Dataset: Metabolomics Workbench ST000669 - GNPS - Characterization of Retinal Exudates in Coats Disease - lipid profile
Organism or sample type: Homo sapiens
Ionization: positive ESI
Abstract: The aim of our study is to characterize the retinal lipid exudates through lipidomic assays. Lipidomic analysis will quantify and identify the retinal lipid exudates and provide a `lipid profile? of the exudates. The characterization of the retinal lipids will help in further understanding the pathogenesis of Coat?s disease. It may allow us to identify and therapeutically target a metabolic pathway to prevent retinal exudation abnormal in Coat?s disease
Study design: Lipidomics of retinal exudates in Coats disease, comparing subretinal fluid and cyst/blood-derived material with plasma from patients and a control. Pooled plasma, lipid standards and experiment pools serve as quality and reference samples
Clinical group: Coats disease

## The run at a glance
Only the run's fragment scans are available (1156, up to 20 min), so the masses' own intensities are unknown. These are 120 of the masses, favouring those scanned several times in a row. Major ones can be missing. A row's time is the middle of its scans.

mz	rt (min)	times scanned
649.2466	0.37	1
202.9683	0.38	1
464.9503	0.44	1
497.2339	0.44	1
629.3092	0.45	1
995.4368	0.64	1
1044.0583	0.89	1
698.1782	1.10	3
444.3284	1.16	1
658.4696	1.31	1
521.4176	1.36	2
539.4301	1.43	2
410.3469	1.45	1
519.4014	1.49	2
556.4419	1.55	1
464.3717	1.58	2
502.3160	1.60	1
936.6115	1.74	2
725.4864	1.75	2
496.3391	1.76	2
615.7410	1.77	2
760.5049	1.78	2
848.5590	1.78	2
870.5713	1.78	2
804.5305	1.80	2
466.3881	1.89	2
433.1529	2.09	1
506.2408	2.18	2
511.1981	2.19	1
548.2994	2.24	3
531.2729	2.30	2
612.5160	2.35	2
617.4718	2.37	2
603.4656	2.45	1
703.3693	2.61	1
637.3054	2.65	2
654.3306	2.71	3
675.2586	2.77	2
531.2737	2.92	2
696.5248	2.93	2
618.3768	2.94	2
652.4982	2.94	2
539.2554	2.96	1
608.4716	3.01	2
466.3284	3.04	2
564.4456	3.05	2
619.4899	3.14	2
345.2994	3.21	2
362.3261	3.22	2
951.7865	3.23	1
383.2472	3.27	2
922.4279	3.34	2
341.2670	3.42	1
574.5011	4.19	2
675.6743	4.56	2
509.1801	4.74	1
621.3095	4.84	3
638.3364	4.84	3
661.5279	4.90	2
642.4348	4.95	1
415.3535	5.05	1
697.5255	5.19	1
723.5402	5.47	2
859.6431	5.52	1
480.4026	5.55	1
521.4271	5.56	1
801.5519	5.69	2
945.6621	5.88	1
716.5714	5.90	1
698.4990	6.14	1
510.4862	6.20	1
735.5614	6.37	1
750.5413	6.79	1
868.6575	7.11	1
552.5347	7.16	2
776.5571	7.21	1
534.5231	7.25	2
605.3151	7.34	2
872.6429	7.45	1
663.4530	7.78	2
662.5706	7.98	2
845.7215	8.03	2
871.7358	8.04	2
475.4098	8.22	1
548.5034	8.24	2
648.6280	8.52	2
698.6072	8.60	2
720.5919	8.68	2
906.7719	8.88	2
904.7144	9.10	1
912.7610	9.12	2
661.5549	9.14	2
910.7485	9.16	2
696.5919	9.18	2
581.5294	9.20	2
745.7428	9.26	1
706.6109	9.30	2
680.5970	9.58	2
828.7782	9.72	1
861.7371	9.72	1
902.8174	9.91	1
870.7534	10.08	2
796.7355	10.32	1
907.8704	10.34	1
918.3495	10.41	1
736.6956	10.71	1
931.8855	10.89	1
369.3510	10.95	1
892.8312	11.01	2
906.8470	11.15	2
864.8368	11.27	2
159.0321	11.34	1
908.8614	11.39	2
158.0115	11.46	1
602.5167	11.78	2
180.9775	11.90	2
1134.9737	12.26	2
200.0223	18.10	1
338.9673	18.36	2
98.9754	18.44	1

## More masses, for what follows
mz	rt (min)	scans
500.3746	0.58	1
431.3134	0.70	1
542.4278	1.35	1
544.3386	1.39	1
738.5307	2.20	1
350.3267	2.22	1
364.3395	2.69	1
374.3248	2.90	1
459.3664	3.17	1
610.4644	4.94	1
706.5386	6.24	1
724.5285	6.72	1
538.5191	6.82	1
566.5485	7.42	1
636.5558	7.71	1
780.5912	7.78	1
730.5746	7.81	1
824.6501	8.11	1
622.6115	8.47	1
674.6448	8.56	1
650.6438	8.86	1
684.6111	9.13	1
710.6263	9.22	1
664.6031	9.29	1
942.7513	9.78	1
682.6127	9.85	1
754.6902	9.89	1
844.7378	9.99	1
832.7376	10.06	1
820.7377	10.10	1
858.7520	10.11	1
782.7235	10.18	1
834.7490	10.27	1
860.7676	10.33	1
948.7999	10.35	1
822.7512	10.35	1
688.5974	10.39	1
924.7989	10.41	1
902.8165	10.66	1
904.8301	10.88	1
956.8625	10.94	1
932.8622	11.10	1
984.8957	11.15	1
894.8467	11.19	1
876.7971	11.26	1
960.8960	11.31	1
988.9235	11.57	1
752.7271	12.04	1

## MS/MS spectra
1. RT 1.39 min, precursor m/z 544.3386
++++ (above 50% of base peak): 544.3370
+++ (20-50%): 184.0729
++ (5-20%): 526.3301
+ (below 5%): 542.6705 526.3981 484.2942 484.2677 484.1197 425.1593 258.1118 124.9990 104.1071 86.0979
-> lysophosphatidylcholine; LPC 20:4; C28H50NO7P; [M+H]+.

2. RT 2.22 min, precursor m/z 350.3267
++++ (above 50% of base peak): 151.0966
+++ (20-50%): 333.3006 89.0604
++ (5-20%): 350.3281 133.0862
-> Neutral losses: NH3 to 333.3006. [M+NH4]+ of C19H40O4; a weak lead is 2-[2-(2-tridecoxyethoxy)ethoxy]ethanol, CCCCCCCCCCCCCOCCOCCOCCO or something close to it. (p = 0.51) Likely class: Organooxygen compounds.

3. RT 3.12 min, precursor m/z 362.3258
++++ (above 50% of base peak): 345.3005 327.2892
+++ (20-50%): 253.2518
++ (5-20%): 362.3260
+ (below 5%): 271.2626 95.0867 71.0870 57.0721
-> Neutral losses: NH3 to 345.3005, H2O + NH3 to 327.2892. Probably MG 17:0, C20H40O4, as [M+NH4]+. (p = 0.83)

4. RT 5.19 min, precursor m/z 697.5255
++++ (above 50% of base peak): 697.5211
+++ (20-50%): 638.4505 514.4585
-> [M+Na]+ of SM 32:1;O2, C37H75N2O6P. (p = 0.96)

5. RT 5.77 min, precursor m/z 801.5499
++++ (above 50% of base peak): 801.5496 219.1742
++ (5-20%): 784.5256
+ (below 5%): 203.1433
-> Neutral losses: NH3 to 784.5256. Tentatively Irganox 3114, CC(C)(C)c1cc(Cn2c(=O)n(Cc3cc(C(C)(C)C)c(O)c(C(C)(C)C)c3)c(=O)n(Cc3cc(C(C)(C)C)c(O)c(C(C)(C)C)c3)c2=O)cc(C(C)(C)C)c1O (C48H69N3O6, [M+NH4]+). (p = 0.65).
Candidates for C48H69N3O6 [M+NH4]+, with the chance of each:
Irganox 3114, CC(C)(C)c1cc(Cn2c(=O)n(Cc3cc(C(C)(C)C)c(O)c(C(C)(C)C)c3)c(=O)n(Cc3cc(C(C)(C)C)c(O)c(C(C)(C)C)c3)c2=O)cc(C(C)(C)C)c1O (65%)
none of these (35%)

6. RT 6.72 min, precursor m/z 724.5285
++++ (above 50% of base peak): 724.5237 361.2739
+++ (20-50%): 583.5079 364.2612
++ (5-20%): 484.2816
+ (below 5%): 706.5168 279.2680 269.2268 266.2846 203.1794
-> Neutral losses: C2H8NO4P to 583.5079. A weak lead: PE O-36:5, C41H74NO7P, [M+H]+. (p = 0.59)

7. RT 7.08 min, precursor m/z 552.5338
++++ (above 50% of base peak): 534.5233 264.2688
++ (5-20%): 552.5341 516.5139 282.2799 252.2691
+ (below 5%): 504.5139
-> Lipid: Cer 18:1;O2/17:0 (C35H69NO3, [M+H]+).

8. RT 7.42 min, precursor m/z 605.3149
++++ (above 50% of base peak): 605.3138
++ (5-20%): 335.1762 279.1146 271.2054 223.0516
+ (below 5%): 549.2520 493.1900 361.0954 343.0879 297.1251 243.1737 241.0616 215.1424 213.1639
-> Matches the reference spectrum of Bis (2,4-di-tert-butylphenyl) pentaerythritol diphosphite. Formula C33H50O6P2, ion [M+H]+, structure CC(C)(C)c1ccc(OP2OCC3(CO2)COP(Oc2ccc(C(C)(C)C)cc2C(C)(C)C)OC3)c(C(C)(C)C)c1.

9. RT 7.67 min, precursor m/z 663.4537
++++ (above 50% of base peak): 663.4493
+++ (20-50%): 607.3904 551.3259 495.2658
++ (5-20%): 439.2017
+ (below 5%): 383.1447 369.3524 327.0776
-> C42H63O4P, seen as [M+H]+. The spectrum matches Tris(2,4-di-tert-butylphenyl)phosphate, CC(C)(C)c1ccc(OP(=O)(Oc2ccc(C(C)(C)C)cc2C(C)(C)C)Oc2ccc(C(C)(C)C)cc2C(C)(C)C)c(C(C)(C)C)c1 (MSI level 2).

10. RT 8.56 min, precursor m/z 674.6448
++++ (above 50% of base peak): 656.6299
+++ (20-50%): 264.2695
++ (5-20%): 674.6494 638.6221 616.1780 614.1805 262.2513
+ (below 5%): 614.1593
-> A weak lead: Cer 44:3;O2, C44H83NO3, [M+H]+. (p = 0.52)

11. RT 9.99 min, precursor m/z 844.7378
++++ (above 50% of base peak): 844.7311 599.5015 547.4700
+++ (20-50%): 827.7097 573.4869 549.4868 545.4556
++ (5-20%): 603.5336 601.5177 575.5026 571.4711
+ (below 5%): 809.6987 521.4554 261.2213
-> [M+NH4]+ of TG 50:4, C53H94O6 (rule-based lipid annotation).

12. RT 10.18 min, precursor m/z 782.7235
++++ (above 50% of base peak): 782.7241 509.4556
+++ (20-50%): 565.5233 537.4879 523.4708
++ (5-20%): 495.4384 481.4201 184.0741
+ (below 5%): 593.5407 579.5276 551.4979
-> Level 3: TG 45:0 | C48H92O6 | [M+NH4]+.

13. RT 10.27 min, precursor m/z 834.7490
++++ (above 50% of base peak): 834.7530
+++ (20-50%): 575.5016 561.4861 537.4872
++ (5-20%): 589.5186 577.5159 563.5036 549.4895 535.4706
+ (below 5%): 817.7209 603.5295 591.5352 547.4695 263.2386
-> triacylglycerol; TG 49:2; C52H96O6; [M+NH4]+.

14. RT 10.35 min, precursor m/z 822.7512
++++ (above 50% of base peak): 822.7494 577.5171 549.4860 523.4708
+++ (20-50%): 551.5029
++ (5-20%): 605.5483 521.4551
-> triacylglycerol; TG 48:1; C51H96O6; [M+NH4]+.

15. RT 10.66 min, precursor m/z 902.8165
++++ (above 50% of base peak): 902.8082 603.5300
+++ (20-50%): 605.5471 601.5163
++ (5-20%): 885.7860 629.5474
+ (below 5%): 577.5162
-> triacylglycerol; TG 54:3; C57H104O6; [M+NH4]+.

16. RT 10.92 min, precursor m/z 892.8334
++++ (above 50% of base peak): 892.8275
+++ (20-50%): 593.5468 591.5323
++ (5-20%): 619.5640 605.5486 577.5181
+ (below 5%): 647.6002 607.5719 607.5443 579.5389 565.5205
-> Level 3: TG 53:1 | C56H106O6 | [M+NH4]+.

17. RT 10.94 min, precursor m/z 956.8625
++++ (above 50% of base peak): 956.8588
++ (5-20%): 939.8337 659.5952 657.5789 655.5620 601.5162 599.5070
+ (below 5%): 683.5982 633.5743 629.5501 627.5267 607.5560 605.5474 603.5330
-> triacylglycerol; TG 58:4; C61H110O6; [M+NH4]+. Only the total of carbons and double bonds is known.

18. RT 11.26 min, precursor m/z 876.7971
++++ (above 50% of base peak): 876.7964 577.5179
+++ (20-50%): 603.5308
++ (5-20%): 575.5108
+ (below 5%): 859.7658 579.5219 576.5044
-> Lipid: TG 52:2 (C55H102O6, [M+NH4]+). Only the total of carbons and double bonds is known.

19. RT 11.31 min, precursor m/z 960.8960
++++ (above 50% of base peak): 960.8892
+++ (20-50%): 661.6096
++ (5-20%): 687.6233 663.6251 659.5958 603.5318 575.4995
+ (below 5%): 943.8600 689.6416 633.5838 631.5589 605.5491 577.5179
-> Level 3: TG 58:2 | C61H114O6 | [M+NH4]+.

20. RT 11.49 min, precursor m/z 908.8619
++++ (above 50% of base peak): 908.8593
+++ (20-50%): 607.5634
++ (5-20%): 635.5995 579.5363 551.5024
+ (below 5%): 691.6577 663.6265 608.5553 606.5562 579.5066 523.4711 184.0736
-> [M+NH4]+ of TG 54:0, C57H110O6 (rule-based lipid annotation). Only the total of carbons and double bonds is known.

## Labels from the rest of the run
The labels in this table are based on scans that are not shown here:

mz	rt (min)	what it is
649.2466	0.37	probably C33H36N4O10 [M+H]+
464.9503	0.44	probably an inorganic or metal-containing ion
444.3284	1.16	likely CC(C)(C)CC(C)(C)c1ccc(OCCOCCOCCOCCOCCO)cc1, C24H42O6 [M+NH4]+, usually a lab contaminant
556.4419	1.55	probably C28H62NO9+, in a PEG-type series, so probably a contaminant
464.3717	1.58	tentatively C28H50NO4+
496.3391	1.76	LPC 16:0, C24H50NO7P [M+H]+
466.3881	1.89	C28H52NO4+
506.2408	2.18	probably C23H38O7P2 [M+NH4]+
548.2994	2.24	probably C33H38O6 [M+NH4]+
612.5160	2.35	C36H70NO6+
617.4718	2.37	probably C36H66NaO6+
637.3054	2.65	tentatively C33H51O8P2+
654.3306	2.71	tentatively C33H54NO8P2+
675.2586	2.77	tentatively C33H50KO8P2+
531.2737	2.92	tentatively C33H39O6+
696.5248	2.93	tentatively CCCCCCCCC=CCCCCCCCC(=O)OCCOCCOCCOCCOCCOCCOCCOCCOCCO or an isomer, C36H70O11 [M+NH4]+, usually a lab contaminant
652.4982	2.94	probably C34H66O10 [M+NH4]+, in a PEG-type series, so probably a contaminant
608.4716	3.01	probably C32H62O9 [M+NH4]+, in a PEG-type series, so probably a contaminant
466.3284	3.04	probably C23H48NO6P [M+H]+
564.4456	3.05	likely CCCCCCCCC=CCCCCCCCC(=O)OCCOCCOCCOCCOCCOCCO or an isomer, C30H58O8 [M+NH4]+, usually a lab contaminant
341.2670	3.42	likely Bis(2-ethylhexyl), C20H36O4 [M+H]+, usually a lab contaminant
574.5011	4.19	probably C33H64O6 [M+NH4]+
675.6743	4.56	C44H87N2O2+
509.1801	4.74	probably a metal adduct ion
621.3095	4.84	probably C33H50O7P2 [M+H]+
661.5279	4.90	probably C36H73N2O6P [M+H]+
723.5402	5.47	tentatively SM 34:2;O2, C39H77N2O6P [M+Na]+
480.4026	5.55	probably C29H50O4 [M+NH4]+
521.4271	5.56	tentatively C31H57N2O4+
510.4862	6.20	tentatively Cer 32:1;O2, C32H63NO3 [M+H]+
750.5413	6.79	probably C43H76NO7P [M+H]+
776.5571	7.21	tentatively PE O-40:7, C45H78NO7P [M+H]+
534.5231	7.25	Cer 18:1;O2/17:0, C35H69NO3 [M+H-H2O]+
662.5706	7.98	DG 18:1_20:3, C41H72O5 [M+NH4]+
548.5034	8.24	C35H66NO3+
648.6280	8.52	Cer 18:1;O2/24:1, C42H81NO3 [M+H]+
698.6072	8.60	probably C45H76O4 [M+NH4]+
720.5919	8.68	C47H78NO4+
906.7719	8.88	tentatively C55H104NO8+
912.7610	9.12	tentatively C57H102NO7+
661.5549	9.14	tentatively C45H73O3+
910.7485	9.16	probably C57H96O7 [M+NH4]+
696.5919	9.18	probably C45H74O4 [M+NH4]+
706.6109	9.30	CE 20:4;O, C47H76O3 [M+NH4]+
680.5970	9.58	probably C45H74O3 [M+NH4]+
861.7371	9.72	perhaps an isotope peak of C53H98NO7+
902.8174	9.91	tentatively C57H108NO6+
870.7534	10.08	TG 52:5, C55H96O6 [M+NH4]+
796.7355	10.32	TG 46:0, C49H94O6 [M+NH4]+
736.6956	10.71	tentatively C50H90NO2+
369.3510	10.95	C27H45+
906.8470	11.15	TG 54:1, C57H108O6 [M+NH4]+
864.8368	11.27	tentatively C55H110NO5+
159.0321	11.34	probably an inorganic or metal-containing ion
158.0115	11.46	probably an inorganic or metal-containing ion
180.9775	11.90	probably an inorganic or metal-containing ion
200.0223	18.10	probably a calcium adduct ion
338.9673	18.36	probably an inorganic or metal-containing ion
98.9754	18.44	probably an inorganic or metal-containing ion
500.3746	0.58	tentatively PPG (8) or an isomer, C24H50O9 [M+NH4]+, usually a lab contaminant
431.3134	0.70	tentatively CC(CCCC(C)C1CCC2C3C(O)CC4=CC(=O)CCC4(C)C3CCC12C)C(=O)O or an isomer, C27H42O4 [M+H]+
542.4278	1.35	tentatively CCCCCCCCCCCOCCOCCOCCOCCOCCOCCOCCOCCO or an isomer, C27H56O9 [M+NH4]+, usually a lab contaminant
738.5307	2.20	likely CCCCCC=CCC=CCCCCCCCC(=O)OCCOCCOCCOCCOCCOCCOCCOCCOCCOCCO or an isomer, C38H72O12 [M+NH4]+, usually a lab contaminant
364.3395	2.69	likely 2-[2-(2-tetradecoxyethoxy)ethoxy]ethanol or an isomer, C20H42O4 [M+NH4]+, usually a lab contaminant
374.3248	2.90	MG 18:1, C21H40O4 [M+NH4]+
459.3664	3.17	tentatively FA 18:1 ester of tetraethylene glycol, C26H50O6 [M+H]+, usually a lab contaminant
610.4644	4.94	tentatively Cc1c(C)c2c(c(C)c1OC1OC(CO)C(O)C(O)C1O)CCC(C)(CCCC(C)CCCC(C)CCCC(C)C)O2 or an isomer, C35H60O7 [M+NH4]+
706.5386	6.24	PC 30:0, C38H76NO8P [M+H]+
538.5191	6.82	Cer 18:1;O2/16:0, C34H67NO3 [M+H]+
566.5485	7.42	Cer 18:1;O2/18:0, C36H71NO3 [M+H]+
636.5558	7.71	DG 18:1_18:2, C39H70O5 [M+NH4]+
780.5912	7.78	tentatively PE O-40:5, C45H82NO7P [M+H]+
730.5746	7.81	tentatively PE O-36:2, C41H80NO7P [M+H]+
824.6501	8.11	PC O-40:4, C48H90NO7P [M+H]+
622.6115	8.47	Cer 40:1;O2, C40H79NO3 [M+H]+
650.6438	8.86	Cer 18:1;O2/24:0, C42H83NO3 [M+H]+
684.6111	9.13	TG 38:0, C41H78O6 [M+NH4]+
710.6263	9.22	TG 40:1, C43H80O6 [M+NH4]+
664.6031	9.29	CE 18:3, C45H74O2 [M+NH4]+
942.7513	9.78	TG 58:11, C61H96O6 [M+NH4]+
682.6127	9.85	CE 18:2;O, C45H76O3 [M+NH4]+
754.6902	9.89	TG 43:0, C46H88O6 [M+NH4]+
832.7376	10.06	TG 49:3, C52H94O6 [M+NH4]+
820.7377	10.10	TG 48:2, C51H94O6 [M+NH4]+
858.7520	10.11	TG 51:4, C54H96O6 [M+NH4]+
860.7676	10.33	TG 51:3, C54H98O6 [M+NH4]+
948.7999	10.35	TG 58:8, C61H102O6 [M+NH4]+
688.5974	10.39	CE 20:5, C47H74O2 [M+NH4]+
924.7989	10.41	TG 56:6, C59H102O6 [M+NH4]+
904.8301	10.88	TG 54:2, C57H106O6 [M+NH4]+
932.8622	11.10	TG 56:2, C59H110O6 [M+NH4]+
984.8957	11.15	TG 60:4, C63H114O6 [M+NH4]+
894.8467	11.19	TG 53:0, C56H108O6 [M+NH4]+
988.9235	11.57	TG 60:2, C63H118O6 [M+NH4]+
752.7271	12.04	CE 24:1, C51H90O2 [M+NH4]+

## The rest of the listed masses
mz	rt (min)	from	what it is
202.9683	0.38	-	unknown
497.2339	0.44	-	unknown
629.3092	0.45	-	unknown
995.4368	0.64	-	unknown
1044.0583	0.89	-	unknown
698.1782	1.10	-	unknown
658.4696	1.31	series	probably a PEG-type polymer or detergent, one of a series 44.026 Da apart in neutral mass
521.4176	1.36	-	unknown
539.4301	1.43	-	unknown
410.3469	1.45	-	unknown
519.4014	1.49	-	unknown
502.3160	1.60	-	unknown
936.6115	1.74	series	probably a PEG-type polymer or detergent, one of a series 44.026 Da apart in neutral mass
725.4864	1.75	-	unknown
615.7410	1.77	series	probably a PEG-type polymer or detergent, one of a series 44.026 Da apart in neutral mass
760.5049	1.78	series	probably a PEG-type polymer or detergent, one of a series 44.026 Da apart in neutral mass
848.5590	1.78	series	probably a PEG-type polymer or detergent, one of a series 44.026 Da apart in neutral mass
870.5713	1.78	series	probably a PEG-type polymer or detergent, one of a series 44.026 Da apart in neutral mass
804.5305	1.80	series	probably a PEG-type polymer or detergent, one of a series 44.026 Da apart in neutral mass
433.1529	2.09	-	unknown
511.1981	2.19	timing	probably [M+Na]+ of the molecule that gives 506.2408 (C23H38O7P2)
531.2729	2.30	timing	probably [M+H]+ of the molecule that gives 548.2994 (C33H38O6)
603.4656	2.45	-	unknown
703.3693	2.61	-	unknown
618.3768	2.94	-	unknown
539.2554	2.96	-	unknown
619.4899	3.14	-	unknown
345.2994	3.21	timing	probably [M+H]+ of the molecule that gives 362.3261 (likely MG 17:0)
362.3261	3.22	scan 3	likely MG 17:0, C20H40O4 [M+NH4]+
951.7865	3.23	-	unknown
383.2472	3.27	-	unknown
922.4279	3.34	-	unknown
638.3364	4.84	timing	probably [M+NH4]+ of the molecule that gives 621.3095 (C33H50O7P2)
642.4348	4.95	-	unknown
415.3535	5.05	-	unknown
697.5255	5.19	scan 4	SM 32:1;O2, C37H75N2O6P [M+Na]+
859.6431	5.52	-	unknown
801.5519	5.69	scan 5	tentatively Irganox 3114, C48H69N3O6 [M+NH4]+, usually a lab contaminant
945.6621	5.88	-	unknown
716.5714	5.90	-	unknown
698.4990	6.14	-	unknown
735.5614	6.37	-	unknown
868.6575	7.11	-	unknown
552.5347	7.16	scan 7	Cer 18:1;O2/17:0, C35H69NO3 [M+H]+
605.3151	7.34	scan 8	putatively Bis (2,4-di-tert-butylphenyl) pentaerythritol diphosphite, C33H50O6P2 [M+H]+, usually a lab contaminant
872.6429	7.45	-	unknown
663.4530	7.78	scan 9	putatively Tris(2,4-di-tert-butylphenyl)phosphate, C42H63O4P [M+H]+, usually a lab contaminant
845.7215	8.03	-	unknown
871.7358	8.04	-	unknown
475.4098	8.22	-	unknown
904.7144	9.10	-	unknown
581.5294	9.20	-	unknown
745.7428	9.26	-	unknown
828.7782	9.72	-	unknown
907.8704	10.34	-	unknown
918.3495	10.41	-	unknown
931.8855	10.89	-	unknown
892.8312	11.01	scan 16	TG 53:1, C56H106O6 [M+NH4]+
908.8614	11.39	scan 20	TG 54:0, C57H110O6 [M+NH4]+
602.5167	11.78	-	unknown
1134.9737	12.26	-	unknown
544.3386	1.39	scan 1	LPC 20:4, C28H50NO7P [M+H]+
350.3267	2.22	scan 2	tentatively 2-[2-(2-tridecoxyethoxy)ethoxy]ethanol or an isomer, C19H40O4 [M+NH4]+, usually a lab contaminant
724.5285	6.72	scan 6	tentatively PE O-36:5, C41H74NO7P [M+H]+
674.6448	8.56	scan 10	tentatively Cer 44:3;O2, C44H83NO3 [M+H]+
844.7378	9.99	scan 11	TG 50:4, C53H94O6 [M+NH4]+
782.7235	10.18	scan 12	TG 45:0, C48H92O6 [M+NH4]+
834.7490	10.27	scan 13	TG 49:2, C52H96O6 [M+NH4]+
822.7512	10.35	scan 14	TG 48:1, C51H96O6 [M+NH4]+
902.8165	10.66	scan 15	TG 54:3, C57H104O6 [M+NH4]+
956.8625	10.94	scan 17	TG 58:4, C61H110O6 [M+NH4]+
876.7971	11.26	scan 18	TG 52:2, C55H102O6 [M+NH4]+
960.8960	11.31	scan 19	TG 58:2, C61H114O6 [M+NH4]+

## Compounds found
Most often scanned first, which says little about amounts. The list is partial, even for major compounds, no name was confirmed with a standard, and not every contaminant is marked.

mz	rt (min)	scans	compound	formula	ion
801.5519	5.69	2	tentatively Irganox 3114, usually a lab contaminant	C48H69N3O6	[M+NH4]+
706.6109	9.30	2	CE 20:4;O	C47H76O3	[M+NH4]+
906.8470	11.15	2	TG 54:1	C57H108O6	[M+NH4]+
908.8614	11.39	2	TG 54:0	C57H110O6	[M+NH4]+
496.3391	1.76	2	LPC 16:0	C24H50NO7P	[M+H]+
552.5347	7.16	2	Cer 18:1;O2/17:0	C35H69NO3	[M+H]+
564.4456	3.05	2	likely CCCCCCCCC=CCCCCCCCC(=O)OCCOCCOCCOCCOCCOCCO or an isomer, usually a lab contaminant	C30H58O8	[M+NH4]+
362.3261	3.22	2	likely MG 17:0	C20H40O4	[M+NH4]+
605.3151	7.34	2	putatively Bis (2,4-di-tert-butylphenyl) pentaerythritol diphosphite, usually a lab contaminant	C33H50O6P2	[M+H]+
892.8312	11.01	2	TG 53:1	C56H106O6	[M+NH4]+
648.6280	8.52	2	Cer 18:1;O2/24:1	C42H81NO3	[M+H]+
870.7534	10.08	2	TG 52:5	C55H96O6	[M+NH4]+
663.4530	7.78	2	putatively Tris(2,4-di-tert-butylphenyl)phosphate, usually a lab contaminant	C42H63O4P	[M+H]+
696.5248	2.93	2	tentatively CCCCCCCCC=CCCCCCCCC(=O)OCCOCCOCCOCCOCCOCCOCCOCCOCCO or an isomer, usually a lab contaminant	C36H70O11	[M+NH4]+
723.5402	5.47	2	tentatively SM 34:2;O2	C39H77N2O6P	[M+Na]+
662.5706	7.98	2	DG 18:1_20:3	C41H72O5	[M+NH4]+
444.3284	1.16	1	likely CC(C)(C)CC(C)(C)c1ccc(OCCOCCOCCOCCOCCO)cc1, usually a lab contaminant	C24H42O6	[M+NH4]+
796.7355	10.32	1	TG 46:0	C49H94O6	[M+NH4]+
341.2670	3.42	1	likely Bis(2-ethylhexyl), usually a lab contaminant	C20H36O4	[M+H]+
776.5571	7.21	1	tentatively PE O-40:7	C45H78NO7P	[M+H]+
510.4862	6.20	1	tentatively Cer 32:1;O2	C32H63NO3	[M+H]+
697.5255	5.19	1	SM 32:1;O2	C37H75N2O6P	[M+Na]+
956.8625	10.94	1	TG 58:4	C61H110O6	[M+NH4]+
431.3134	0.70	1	tentatively CC(CCCC(C)C1CCC2C3C(O)CC4=CC(=O)CCC4(C)C3CCC12C)C(=O)O or an isomer	C27H42O4	[M+H]+
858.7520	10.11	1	TG 51:4	C54H96O6	[M+NH4]+
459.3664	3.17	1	tentatively FA 18:1 ester of tetraethylene glycol, usually a lab contaminant	C26H50O6	[M+H]+
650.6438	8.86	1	Cer 18:1;O2/24:0	C42H83NO3	[M+H]+
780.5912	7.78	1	tentatively PE O-40:5	C45H82NO7P	[M+H]+
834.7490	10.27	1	TG 49:2	C52H96O6	[M+NH4]+
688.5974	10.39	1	CE 20:5	C47H74O2	[M+NH4]+
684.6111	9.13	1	TG 38:0	C41H78O6	[M+NH4]+
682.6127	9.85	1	CE 18:2;O	C45H76O3	[M+NH4]+
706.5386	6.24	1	PC 30:0	C38H76NO8P	[M+H]+
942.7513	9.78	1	TG 58:11	C61H96O6	[M+NH4]+
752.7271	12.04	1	CE 24:1	C51H90O2	[M+NH4]+
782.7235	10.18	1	TG 45:0	C48H92O6	[M+NH4]+
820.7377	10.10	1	TG 48:2	C51H94O6	[M+NH4]+
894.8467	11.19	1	TG 53:0	C56H108O6	[M+NH4]+
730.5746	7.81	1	tentatively PE O-36:2	C41H80NO7P	[M+H]+
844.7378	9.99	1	TG 50:4	C53H94O6	[M+NH4]+
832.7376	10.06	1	TG 49:3	C52H94O6	[M+NH4]+
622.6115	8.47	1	Cer 40:1;O2	C40H79NO3	[M+H]+
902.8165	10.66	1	TG 54:3	C57H104O6	[M+NH4]+
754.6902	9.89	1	TG 43:0	C46H88O6	[M+NH4]+
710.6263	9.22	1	TG 40:1	C43H80O6	[M+NH4]+
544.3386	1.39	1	LPC 20:4	C28H50NO7P	[M+H]+
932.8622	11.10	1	TG 56:2	C59H110O6	[M+NH4]+
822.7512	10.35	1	TG 48:1	C51H96O6	[M+NH4]+
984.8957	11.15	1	TG 60:4	C63H114O6	[M+NH4]+
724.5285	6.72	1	tentatively PE O-36:5	C41H74NO7P	[M+H]+
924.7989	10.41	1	TG 56:6	C59H102O6	[M+NH4]+
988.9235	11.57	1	TG 60:2	C63H118O6	[M+NH4]+
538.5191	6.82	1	Cer 18:1;O2/16:0	C34H67NO3	[M+H]+
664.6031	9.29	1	CE 18:3	C45H74O2	[M+NH4]+
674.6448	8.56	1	tentatively Cer 44:3;O2	C44H83NO3	[M+H]+
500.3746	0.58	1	tentatively PPG (8) or an isomer, usually a lab contaminant	C24H50O9	[M+NH4]+
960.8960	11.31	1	TG 58:2	C61H114O6	[M+NH4]+
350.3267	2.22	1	tentatively 2-[2-(2-tridecoxyethoxy)ethoxy]ethanol or an isomer, usually a lab contaminant	C19H40O4	[M+NH4]+
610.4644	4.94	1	tentatively Cc1c(C)c2c(c(C)c1OC1OC(CO)C(O)C(O)C1O)CCC(C)(CCCC(C)CCCC(C)CCCC(C)C)O2 or an isomer	C35H60O7	[M+NH4]+
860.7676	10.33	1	TG 51:3	C54H98O6	[M+NH4]+
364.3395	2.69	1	likely 2-[2-(2-tetradecoxyethoxy)ethoxy]ethanol or an isomer, usually a lab contaminant	C20H42O4	[M+NH4]+
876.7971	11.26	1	TG 52:2	C55H102O6	[M+NH4]+
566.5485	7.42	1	Cer 18:1;O2/18:0	C36H71NO3	[M+H]+
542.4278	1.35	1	tentatively CCCCCCCCCCCOCCOCCOCCOCCOCCOCCOCCOCCO or an isomer, usually a lab contaminant	C27H56O9	[M+NH4]+
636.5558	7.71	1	DG 18:1_18:2	C39H70O5	[M+NH4]+
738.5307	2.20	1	likely CCCCCC=CCC=CCCCCCCCC(=O)OCCOCCOCCOCCOCCOCCOCCOCCOCCOCCO or an isomer, usually a lab contaminant	C38H72O12	[M+NH4]+
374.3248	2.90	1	MG 18:1	C21H40O4	[M+NH4]+
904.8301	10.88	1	TG 54:2	C57H106O6	[M+NH4]+
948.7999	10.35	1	TG 58:8	C61H102O6	[M+NH4]+
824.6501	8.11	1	PC O-40:4	C48H90NO7P	[M+H]+